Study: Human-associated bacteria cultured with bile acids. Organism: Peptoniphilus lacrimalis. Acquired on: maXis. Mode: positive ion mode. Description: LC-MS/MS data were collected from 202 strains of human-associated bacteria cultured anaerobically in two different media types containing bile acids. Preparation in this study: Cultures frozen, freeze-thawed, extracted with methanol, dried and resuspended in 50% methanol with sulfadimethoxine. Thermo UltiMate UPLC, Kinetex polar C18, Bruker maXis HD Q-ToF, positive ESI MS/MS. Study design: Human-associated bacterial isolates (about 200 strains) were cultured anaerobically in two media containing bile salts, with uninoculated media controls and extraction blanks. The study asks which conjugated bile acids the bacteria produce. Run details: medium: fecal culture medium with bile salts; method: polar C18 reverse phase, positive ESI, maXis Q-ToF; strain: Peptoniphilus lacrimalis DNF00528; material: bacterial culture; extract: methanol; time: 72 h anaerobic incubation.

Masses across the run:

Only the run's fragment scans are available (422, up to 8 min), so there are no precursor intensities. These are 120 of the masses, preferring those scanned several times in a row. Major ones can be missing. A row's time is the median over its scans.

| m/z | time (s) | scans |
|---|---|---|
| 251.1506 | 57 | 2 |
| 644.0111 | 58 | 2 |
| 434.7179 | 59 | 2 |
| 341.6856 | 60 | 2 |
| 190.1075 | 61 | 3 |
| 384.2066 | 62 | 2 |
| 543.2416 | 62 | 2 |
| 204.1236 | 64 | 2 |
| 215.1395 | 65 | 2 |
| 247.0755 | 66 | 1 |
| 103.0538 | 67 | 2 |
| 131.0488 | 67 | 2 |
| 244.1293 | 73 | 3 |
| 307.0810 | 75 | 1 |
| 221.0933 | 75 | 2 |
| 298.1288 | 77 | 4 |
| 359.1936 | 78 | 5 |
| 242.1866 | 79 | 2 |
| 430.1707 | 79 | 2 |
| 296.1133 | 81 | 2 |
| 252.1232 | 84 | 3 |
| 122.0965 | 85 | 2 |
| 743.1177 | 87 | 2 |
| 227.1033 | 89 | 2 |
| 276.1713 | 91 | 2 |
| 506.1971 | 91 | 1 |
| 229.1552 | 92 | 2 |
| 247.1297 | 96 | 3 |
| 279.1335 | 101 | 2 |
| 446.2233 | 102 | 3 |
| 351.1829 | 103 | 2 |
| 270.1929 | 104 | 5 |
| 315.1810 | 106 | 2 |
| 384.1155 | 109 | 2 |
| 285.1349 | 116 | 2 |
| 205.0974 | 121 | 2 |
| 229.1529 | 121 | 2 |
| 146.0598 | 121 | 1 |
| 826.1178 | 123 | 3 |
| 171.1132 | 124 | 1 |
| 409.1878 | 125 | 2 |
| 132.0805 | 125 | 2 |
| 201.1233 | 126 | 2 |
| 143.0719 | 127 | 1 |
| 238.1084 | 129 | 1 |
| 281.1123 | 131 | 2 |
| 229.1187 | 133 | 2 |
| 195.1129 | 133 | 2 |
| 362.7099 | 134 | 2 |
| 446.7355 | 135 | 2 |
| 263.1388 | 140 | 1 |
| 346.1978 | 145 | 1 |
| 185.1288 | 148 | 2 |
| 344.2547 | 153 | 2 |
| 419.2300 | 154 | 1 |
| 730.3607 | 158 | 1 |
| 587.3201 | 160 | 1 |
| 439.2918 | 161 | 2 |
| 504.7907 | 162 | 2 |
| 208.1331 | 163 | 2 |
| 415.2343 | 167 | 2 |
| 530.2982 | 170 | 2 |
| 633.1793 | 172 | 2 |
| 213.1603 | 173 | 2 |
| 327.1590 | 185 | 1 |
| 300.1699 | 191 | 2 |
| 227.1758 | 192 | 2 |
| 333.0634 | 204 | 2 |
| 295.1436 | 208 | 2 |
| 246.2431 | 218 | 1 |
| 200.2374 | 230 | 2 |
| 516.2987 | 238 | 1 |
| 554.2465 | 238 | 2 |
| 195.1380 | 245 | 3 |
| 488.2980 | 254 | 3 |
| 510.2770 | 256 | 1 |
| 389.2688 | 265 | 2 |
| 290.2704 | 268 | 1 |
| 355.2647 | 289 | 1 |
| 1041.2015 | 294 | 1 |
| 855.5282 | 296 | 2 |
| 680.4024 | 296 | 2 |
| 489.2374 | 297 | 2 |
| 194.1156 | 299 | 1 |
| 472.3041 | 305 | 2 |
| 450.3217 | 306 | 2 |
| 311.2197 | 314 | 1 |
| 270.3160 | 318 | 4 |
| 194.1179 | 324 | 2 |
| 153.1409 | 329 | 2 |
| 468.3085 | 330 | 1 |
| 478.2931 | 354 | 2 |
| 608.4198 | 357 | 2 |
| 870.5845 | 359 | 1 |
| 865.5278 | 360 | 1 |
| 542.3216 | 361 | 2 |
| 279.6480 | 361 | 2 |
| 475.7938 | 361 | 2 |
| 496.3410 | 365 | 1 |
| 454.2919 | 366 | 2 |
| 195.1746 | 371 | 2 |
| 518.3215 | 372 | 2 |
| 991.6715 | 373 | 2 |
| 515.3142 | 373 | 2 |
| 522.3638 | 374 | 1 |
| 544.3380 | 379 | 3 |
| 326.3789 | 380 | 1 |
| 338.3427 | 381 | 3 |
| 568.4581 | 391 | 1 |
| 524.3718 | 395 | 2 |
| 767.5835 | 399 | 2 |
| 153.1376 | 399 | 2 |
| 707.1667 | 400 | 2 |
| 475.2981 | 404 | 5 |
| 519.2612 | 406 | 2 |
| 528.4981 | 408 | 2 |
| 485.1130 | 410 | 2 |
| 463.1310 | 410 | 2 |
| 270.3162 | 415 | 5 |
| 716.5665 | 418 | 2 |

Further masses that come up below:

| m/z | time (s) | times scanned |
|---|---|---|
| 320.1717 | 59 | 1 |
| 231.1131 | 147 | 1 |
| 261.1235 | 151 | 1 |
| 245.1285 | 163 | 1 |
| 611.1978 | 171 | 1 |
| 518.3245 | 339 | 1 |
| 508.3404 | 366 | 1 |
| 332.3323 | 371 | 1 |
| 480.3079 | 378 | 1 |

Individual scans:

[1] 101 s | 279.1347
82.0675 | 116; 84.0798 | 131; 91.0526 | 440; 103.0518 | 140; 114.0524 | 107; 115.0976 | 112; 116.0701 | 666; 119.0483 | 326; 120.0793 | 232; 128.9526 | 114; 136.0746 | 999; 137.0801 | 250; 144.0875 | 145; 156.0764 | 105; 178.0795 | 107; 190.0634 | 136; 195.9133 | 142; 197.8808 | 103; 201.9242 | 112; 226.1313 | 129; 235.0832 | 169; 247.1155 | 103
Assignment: [M+H]+ of C14H18N2O4; a weak lead is tyrosyl-proline, NC(Cc1ccc(O)cc1)C(=O)N1CCCC1C(=O)O or something close to it.

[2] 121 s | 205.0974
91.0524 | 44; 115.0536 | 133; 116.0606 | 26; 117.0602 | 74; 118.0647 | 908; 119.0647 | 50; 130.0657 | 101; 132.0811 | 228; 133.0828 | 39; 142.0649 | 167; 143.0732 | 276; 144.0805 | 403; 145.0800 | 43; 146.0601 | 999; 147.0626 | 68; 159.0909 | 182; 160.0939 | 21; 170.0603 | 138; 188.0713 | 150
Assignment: [M+H]+ of Tryptophan (C11H12N2O2); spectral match. NC(Cc1c[nH]c2ccccc12)C(=O)O.
Peaks:
115.0536 C9H7+ loss of C2H6N2O2
118.0647 C8H8N+ (*c1c[nH]c2ccccc12)
130.0657 C9H8N+ indolylmethyl (quinolinium)
132.0811 C9H10N+ (*Cc1c[nH]c2ccccc12)
142.0649 C10H8N+ loss of CH5NO2
143.0732 C10H9N+•
144.0805 C10H10N+ loss of CH3NO2
146.0601 C9H8NO+ loss of C2H5NO
159.0909 C10H11N2+ tryptophan immonium
170.0603 C11H8NO+ loss of H2O + NH3
188.0713 C11H10NO2+ loss of NH3

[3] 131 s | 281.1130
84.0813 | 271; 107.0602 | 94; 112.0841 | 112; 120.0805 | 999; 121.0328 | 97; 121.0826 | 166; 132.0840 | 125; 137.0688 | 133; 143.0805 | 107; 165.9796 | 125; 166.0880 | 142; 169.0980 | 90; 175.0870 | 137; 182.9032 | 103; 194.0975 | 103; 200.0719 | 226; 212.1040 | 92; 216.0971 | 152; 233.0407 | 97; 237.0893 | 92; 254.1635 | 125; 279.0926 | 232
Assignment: [M+H]+ of C13H16N2O5; a weak lead is Asp-Phe, NC(CC(=O)O)C(=O)NC(Cc1ccccc1)C(=O)O or something close to it. Likely class: Carboxylic acids and derivatives. A better scan would help confirm this.
Peaks:
84.0813 C5H10N+
107.0602 C6H7N2+
120.0805 C8H10N+
143.0805 C6H11N2O2+
175.0870 C10H11N2O+

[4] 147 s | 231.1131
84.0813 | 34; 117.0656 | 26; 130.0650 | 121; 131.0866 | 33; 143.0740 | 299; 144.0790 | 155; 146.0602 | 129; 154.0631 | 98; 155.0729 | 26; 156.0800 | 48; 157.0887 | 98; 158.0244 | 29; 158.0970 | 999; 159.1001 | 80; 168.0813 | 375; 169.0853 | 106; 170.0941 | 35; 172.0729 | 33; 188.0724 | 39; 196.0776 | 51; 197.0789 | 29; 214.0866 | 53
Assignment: [M+H]+ of C13H14N2O2; a weak lead is Tetrahydroharman-3-carboxylic acid, CC1NC(C(=O)O)Cc2c1[nH]c1ccccc21 or something close to it. A better scan would help confirm this.
Peaks:
130.0650 C9H8N+
146.0602 C9H8NO+ loss of C4H7NO
156.0800 C11H10N+ loss of C2H5NO2
158.0970 C11H12N+ loss of C2H3NO2
168.0813 C12H10N+ loss of CH5NO2
214.0866 C13H12NO2+ loss of NH3
Possible structures for C13H14N2O2 [M+H]+ (probability):
Tetrahydroharman-3-carboxylic acid, CC1NC(C(=O)O)Cc2c1[nH]c1ccccc21 42%
CC1NCC(C(=O)O)c2c1[nH]c1ccccc21 3%
none of these 55%

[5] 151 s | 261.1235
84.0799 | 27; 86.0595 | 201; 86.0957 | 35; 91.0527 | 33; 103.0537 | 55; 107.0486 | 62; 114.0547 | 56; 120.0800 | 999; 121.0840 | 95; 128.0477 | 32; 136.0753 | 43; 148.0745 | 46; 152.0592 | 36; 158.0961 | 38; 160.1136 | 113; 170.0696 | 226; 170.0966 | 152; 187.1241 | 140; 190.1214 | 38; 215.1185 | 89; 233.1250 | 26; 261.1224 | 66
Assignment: [M+H]+ of C14H16N2O3; best candidate, uncertain: cyclo(Phe-4-Hyp), O=C1C(Cc2ccccc2)N=C(O)C2CC(O)CN12.
Peaks:
86.0595 C4H8NO+
103.0537 C8H7+
107.0486 C7H7O+
114.0547 C5H8NO2+
120.0800 C8H10N+
136.0753 C8H10NO+
148.0745 C9H10NO+
170.0966 C12H12N+ loss of C2H5NO3
215.1185 C13H15N2O+ loss of CH2O2
261.1224 precursor
Possible structures for C14H16N2O3 [M+H]+ (probability):
cyclo(Phe-4-Hyp), O=C1C(Cc2ccccc2)N=C(O)C2CC(O)CN12 53%
cyclo(-L-Phe-D-6-Hyp), O=C1C(Cc2ccccc2)N=C(O)C2(O)CCCN12 12%
3S-hydroxylcyclo(S-Pro-S-Phe), O=C1NC(Cc2ccccc2)C(=O)N2C(O)CCC12 7%
O=C1NC(Cc2ccccc2)C(=O)N2CCC(O)C12 4%
none of these 24%

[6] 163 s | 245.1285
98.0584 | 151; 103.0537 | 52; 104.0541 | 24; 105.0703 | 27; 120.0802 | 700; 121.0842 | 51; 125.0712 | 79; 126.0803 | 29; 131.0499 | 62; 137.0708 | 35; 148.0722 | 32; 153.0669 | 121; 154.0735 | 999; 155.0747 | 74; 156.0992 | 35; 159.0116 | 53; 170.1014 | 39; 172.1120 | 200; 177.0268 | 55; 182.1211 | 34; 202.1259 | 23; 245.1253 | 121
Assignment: Likely cyclo(L-Phe-D-Pro), O=C1NC(Cc2ccccc2)C(=O)N2CCCC12 or a close isomer (C14H16N2O2, [M+H]+).
Peaks:
103.0537 C8H7+
120.0802 C8H10N+
125.0712 C6H9N2O+
131.0499 C9H7O+
154.0735 C7H10N2O2+•
172.1120 C12H14N+ loss of C2H3NO2
245.1253 precursor

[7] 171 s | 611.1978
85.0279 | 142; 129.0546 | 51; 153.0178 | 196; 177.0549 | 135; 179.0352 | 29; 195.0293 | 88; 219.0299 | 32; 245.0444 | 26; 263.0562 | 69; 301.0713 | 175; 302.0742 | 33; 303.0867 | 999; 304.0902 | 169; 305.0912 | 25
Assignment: [M+H]+ of C28H34O15; a weak lead is Hesperidin, COc1ccc(C2CC(=O)c3c(O)cc(OC4OC(COC5OC(C)C(O)C(O)C5O)C(O)C(O)C4O)cc3O2)cc1O or something close to it. Likely class: Flavonoids.
Peaks:
85.0279 C4H5O2+
129.0546 C6H9O3+
153.0178 C7H5O4+
177.0549 C10H9O3+
195.0293 C9H7O5+
301.0713 C16H13O6+
303.0867 C16H15O6+

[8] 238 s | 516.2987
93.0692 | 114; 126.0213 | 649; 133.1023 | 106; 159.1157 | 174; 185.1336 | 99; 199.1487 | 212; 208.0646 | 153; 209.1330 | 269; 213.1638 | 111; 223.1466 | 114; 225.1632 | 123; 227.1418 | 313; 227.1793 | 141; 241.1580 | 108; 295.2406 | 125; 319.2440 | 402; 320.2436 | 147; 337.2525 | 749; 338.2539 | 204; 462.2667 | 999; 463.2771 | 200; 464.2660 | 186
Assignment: [M+H]+ of C26H45NO7S. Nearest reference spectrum Taurocholic acid, CC(CCC(=O)NCCS(=O)(=O)O)C1CCC2C3C(O)CC4CC(O)CCC4(C)C3CC(O)C12C; the fit is partial, so an isomer is as likely.
Peaks:
126.0213 C2H8NO3S+
159.1157 C12H15+
199.1487 C15H19+
209.1330 C16H17+
213.1638 C16H21+
225.1632 C17H21+
227.1418 C16H19O+
227.1793 C17H23+
241.1580 C17H21O+
319.2440 C21H35S+
320.2436 C16H34NO5+
337.2525 C24H33O+
462.2667 C26H40NO4S+ loss of 3 H2O

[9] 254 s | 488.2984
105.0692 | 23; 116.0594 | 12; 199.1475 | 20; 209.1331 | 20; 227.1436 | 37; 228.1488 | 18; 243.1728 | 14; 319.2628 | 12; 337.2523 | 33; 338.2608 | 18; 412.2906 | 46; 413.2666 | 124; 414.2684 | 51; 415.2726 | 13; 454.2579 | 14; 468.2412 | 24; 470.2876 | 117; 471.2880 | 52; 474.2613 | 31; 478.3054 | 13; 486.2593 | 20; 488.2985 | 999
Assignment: Likely glycocholic acid, CC(CCC(=O)NCC(=O)O)C1CCC2C3C(O)CC4CC(O)CCC4(C)C3CC(O)C12C or a close isomer (C26H43NO6, [M+Na]+). Likely class: Steroids and steroid derivatives.
Peaks:
105.0692 C8H9+
199.1475 C15H19+
209.1331 C16H17+
227.1436 C16H19O+
319.2628 C21H35O2+
337.2523 C24H33O+
338.2608 C24H34O+•
413.2666 C24H38NaO4+ loss of C2H5NO2
470.2876 C26H41NNaO5+ loss of H2O
488.2985 precursor

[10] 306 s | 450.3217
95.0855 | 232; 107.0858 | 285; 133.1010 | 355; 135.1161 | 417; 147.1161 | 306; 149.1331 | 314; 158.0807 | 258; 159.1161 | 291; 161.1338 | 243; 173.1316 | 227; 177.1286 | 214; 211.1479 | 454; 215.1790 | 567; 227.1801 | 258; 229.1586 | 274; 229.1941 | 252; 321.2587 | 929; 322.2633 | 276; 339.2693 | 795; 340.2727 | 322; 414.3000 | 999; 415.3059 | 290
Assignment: Likely Glycoursodeoxycholic acid, CC(CCC(=O)NCC(=O)O)C1CCC2C3C(O)CC4CC(O)CCC4(C)C3CCC12C (C26H43NO5, [M+H]+).
Peaks:
95.0855 C7H11+
107.0858 C8H11+
133.1010 C10H13+
135.1161 C10H15+
147.1161 C11H15+
149.1331 C11H17+
158.0807 C7H12NO3+ (*C(C)CCC(=O)NCC(=O)O)
159.1161 C12H15+
173.1316 C13H17+
211.1479 C16H19+
215.1790 C16H23+
229.1586 C16H21O+
229.1941 C17H25+
414.3000 C26H40NO3+ loss of 2 H2O
Possible structures for C26H43NO5 [M+H]+ (probability):
Glycoursodeoxycholic acid, CC(CCC(=O)NCC(=O)O)C1CCC2C3C(O)CC4CC(O)CCC4(C)C3CCC12C 81%
glycodeoxycholic acid, CC(CCC(=O)NCC(=O)O)C1CCC2C3CCC4CC(O)CCC4(C)C3CC(O)C12C 3%
none of these 16%

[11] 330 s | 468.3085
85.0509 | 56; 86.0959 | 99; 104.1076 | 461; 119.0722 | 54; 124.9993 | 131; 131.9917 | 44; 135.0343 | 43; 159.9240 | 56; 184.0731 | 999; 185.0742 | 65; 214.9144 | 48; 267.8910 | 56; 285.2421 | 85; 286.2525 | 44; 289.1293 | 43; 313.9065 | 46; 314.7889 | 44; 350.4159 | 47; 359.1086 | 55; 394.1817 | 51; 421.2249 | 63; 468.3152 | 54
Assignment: lysophosphatidylcholine; LPC 14:0; C22H46NO7P; [M+H]+. The spectrum gives chain length, not branching or attachment site.
Peaks:
86.0959 C5H12N+
104.1076 C5H14NO+
124.9993 C2H6O4P+
184.0731 C5H15NO4P+
285.2421 C17H33O3+
286.2525 C20H32N+

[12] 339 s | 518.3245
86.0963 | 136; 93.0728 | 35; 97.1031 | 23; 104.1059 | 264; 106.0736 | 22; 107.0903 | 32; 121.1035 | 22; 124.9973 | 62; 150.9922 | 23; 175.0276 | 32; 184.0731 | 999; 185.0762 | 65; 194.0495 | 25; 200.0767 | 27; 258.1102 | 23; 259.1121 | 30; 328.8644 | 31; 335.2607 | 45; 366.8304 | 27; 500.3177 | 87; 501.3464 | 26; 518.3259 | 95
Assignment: Lipid: LPC 18:3 (C26H48NO7P, [M+H]+).
Peaks:
86.0963 C5H12N+
104.1059 C5H14NO+
184.0731 C5H15NO4P+
518.3259 precursor

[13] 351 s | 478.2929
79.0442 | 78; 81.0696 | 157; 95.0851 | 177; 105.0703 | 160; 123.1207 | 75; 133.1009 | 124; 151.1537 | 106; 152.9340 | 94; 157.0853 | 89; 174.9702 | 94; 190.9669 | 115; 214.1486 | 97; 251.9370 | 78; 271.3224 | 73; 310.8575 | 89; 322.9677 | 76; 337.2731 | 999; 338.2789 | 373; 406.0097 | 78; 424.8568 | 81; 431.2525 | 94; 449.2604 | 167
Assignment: LPE 18:2, C23H44NO7P, [M+H]+; lysophosphatidylethanolamine by its class-specific fragments.
Peaks:
81.0696 C6H9+
95.0851 C7H11+
105.0703 C8H9+
133.1009 C10H13+
157.0853 C8H13O3+
337.2731 C21H37O3+

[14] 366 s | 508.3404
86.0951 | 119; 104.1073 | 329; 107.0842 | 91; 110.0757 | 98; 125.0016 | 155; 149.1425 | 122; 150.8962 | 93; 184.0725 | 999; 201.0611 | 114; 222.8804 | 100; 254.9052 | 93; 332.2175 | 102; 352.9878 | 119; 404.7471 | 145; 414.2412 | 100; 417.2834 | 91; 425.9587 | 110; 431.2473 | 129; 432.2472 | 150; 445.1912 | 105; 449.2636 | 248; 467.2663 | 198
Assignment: Probably LPC 17:1, C25H50NO7P, as [M+H]+.

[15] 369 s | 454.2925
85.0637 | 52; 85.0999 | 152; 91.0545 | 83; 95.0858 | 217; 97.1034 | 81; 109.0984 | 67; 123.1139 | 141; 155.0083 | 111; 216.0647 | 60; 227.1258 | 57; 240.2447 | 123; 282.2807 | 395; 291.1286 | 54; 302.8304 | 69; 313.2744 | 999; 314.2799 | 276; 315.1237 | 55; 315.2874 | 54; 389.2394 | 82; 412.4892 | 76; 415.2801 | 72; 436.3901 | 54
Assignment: Fragments are those of a lysophosphatidylethanolamine. Mass fits LPE 16:0, C21H44NO7P, as [M+H]+.
Peaks:
85.0637 C5H9O+
91.0545 C7H7+
95.0858 C7H11+
415.2801 C19H44O7P+ loss of C2HN

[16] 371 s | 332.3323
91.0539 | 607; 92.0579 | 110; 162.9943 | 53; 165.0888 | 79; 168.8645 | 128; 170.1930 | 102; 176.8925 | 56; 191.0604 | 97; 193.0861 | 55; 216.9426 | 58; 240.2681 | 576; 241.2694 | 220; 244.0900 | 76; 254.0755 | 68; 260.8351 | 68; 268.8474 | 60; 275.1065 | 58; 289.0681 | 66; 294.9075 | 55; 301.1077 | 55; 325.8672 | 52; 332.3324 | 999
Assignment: [M]+ of C23H42N; a weak lead is Benzyl-dimethyl-tetradecylammonium, CCCCCCCCCCCCCC[N+](C)(C)Cc1ccccc1 or something close to it.
Peaks:
91.0539 C7H7+
240.2681 C16H34N+ loss of C7H8
332.3324 precursor

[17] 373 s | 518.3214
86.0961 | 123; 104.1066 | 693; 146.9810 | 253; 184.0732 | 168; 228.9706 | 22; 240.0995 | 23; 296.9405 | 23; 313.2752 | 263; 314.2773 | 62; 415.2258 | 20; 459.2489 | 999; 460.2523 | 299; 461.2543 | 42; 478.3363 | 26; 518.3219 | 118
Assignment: [M+Na]+ of C24H50NO7P. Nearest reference: LPC 16:0; the fit is partial.
Peaks:
86.0961 C5H12N+
104.1066 C5H14NO+
146.9810 C2H5NaO4P+
313.2752 C22H35N+•
459.2489 C21H41NaO7P+ loss of C3H9N
518.3219 precursor

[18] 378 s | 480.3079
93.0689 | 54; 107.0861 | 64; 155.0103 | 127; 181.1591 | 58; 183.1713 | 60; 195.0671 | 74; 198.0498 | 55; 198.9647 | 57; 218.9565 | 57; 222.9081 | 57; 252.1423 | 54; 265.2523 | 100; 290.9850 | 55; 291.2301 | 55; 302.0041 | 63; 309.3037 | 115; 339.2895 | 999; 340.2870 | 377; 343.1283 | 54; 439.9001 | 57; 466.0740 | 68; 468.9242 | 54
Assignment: lysophosphatidylethanolamine; LPE 18:1; C23H46NO7P; [M+H]+.
Peaks:
93.0689 C7H9+
107.0861 C8H11+
155.0103 C3H8O5P+
181.1591 C12H21O+
265.2523 C18H33O+
339.2895 C21H39O3+

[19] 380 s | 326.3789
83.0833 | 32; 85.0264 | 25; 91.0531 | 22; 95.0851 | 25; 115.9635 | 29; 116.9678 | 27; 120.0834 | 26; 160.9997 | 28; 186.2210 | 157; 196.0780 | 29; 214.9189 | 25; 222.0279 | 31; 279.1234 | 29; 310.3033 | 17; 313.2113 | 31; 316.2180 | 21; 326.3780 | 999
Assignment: [M]+ of C22H48N; a weak lead is Didecyl-dimethylammonium, CCCCCCCCCC[N+](C)(C)CCCCCCCCCC or something close to it.

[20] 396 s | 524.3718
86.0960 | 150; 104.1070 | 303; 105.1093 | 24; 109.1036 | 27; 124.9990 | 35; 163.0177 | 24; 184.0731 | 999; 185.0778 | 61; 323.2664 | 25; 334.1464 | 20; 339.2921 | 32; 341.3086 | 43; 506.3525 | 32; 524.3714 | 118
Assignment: Lipid: LPC 18:0 (C26H54NO7P, [M+H]+).
Peaks:
86.0960 C5H12N+
104.1070 C5H14NO+
184.0731 C5H15NO4P+
524.3714 precursor

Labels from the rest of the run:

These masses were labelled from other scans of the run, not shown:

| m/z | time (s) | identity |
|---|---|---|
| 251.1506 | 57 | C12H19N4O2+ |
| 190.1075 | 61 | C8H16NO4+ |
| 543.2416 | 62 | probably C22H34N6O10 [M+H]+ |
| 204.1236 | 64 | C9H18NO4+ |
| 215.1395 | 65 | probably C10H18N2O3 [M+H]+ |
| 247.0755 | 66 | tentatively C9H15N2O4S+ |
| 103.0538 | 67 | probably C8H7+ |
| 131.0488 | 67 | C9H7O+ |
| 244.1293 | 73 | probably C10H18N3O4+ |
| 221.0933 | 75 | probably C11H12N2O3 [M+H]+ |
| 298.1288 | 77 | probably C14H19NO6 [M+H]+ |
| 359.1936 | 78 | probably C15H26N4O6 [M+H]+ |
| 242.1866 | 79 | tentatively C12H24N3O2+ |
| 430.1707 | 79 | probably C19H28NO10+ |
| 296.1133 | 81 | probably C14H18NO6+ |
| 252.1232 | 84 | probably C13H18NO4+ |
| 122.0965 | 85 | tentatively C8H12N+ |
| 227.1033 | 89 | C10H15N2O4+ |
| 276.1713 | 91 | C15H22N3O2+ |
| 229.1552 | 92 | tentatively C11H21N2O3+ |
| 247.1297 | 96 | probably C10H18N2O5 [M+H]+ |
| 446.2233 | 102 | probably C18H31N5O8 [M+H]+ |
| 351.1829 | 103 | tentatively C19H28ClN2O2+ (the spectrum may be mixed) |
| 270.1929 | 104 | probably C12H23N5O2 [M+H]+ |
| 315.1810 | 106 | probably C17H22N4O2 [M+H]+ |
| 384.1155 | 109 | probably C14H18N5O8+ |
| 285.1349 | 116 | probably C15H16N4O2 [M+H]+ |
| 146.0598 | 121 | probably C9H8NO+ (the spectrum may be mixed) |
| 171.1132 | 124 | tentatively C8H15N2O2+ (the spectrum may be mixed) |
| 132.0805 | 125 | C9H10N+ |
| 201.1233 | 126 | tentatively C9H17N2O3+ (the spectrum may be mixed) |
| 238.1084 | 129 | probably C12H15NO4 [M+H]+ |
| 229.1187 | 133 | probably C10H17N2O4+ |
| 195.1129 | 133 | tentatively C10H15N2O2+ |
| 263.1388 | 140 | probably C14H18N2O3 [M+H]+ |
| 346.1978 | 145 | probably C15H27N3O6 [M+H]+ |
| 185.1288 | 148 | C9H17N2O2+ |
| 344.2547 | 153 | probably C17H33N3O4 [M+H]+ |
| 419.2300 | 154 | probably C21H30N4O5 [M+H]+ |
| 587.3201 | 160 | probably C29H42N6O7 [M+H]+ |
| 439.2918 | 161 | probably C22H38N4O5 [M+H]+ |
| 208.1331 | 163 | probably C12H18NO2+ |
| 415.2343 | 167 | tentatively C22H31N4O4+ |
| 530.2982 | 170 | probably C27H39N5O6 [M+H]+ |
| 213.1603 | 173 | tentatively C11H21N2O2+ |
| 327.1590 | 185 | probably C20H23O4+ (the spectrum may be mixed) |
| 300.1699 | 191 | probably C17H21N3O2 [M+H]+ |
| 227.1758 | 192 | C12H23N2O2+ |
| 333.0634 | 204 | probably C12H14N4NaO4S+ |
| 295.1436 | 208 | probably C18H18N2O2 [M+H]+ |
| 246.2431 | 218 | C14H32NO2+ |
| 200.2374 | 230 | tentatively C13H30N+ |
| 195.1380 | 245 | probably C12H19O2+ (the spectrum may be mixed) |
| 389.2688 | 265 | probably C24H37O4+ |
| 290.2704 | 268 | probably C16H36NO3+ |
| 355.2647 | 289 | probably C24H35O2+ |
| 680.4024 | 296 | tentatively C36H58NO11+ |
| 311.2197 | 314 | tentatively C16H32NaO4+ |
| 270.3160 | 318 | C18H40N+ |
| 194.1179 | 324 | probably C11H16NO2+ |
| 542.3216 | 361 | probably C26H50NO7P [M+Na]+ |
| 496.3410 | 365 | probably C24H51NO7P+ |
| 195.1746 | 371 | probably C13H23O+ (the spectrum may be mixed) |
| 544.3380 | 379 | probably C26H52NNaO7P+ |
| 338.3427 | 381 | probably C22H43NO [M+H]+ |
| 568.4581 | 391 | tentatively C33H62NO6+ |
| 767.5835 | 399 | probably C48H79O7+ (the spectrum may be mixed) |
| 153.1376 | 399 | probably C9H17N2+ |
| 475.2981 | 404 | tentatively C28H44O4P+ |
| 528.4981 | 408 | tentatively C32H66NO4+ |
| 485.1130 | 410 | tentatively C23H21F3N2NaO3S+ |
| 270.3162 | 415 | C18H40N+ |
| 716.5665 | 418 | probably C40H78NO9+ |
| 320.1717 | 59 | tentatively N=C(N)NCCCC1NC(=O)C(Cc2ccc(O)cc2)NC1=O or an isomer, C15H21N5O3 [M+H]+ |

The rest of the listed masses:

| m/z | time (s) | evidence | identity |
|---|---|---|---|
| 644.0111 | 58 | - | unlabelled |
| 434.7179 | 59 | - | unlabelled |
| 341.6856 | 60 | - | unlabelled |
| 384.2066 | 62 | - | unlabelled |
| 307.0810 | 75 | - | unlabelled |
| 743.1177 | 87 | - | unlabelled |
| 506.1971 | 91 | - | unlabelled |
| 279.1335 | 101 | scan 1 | tentatively tyrosyl-proline or an isomer, C14H18N2O4 [M+H]+ |
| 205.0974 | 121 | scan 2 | putatively Tryptophan, C11H12N2O2 [M+H]+ |
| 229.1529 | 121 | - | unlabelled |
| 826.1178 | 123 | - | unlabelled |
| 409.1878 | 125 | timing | probably [2M+H]+ of the molecule that gives 205.0974 (putatively Tryptophan) |
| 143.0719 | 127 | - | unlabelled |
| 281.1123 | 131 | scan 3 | tentatively Asp-Phe or an isomer, C13H16N2O5 [M+H]+ |
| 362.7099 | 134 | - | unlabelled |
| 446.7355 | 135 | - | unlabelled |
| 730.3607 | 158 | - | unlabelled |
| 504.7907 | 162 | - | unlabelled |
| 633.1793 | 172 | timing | probably [M+Na]+ of the molecule that gives 611.1978 (tentatively Hesperidin or an isomer) |
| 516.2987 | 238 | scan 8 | tentatively Taurocholic acid or an isomer, C26H45NO7S [M+H]+ |
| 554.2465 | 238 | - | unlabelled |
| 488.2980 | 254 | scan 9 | likely glycocholic acid or an isomer, C26H43NO6 [M+Na]+ |
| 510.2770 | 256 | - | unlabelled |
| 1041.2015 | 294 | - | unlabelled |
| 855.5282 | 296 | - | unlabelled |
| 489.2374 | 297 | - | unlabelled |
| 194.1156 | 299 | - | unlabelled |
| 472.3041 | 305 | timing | probably [M+Na]+ of the molecule that gives 450.3217 (likely Glycoursodeoxycholic acid) |
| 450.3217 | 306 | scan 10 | likely Glycoursodeoxycholic acid, C26H43NO5 [M+H]+ |
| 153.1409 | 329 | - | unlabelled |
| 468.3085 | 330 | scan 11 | LPC 14:0, C22H46NO7P [M+H]+ |
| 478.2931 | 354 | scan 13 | LPE 18:2, C23H44NO7P [M+H]+ |
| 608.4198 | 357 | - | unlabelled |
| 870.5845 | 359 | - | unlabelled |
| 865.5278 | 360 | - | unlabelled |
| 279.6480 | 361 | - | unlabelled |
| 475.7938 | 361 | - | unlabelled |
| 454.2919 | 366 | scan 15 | LPE 16:0, C21H44NO7P [M+H]+ |
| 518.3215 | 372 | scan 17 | tentatively LPC 16:0 or an isomer, C24H50NO7P [M+Na]+ |
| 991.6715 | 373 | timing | probably [2M+H]+ of the molecule that gives 518.3215 (tentatively LPC 16:0 or an isomer) |
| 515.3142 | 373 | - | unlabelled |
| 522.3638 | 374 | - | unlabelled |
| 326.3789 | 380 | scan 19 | tentatively Didecyl-dimethylammonium or an isomer, C22H48N [M]+, usually a lab contaminant |
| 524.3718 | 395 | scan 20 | LPC 18:0, C26H54NO7P [M+H]+ |
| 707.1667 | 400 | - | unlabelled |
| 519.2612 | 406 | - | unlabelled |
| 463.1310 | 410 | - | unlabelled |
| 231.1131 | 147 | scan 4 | tentatively Tetrahydroharman-3-carboxylic acid or an isomer, C13H14N2O2 [M+H]+ |
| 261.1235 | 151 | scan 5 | tentatively cyclo(Phe-4-Hyp), C14H16N2O3 [M+H]+ |
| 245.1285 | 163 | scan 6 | likely cyclo(L-Phe-D-Pro) or an isomer, C14H16N2O2 [M+H]+ |
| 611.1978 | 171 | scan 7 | tentatively Hesperidin or an isomer, C28H34O15 [M+H]+ |
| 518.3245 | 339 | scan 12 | LPC 18:3, C26H48NO7P [M+H]+ |
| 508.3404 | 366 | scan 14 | likely LPC 17:1, C25H50NO7P [M+H]+ |
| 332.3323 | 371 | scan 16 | tentatively Benzyl-dimethyl-tetradecylammonium or an isomer, C23H42N [M]+, usually a lab contaminant |
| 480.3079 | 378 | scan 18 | LPE 18:1, C23H46NO7P [M+H]+ |

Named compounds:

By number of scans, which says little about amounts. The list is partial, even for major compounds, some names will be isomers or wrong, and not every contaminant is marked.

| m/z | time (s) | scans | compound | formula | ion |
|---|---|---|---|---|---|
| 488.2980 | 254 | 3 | likely glycocholic acid or an isomer | C26H43NO6 | [M+Na]+ |
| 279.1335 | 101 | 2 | tentatively tyrosyl-proline or an isomer | C14H18N2O4 | [M+H]+ |
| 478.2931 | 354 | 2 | LPE 18:2 | C23H44NO7P | [M+H]+ |
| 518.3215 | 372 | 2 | tentatively LPC 16:0 or an isomer | C24H50NO7P | [M+Na]+ |
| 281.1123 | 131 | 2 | tentatively Asp-Phe or an isomer | C13H16N2O5 | [M+H]+ |
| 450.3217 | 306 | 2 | likely Glycoursodeoxycholic acid | C26H43NO5 | [M+H]+ |
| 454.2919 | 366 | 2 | LPE 16:0 | C21H44NO7P | [M+H]+ |
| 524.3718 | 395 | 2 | LPC 18:0 | C26H54NO7P | [M+H]+ |
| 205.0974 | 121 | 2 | putatively Tryptophan | C11H12N2O2 | [M+H]+ |
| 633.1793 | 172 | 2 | tentatively Hesperidin or an isomer | C28H34O15 | probably [M+Na]+ |
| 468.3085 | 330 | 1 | LPC 14:0 | C22H46NO7P | [M+H]+ |
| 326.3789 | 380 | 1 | tentatively Didecyl-dimethylammonium or an isomer, usually a lab contaminant | C22H48N | [M]+ |
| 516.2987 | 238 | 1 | tentatively Taurocholic acid or an isomer | C26H45NO7S | [M+H]+ |
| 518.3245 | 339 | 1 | LPC 18:3 | C26H48NO7P | [M+H]+ |
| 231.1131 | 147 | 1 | tentatively Tetrahydroharman-3-carboxylic acid or an isomer | C13H14N2O2 | [M+H]+ |
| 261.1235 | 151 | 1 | tentatively cyclo(Phe-4-Hyp) | C14H16N2O3 | [M+H]+ |
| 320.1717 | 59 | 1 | tentatively N=C(N)NCCCC1NC(=O)C(Cc2ccc(O)cc2)NC1=O or an isomer | C15H21N5O3 | [M+H]+ |
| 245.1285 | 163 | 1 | likely cyclo(L-Phe-D-Pro) or an isomer | C14H16N2O2 | [M+H]+ |
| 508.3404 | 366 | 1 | likely LPC 17:1 | C25H50NO7P | [M+H]+ |
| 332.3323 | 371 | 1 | tentatively Benzyl-dimethyl-tetradecylammonium or an isomer, usually a lab contaminant | C23H42N | [M]+ |
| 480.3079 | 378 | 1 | LPE 18:1 | C23H46NO7P | [M+H]+ |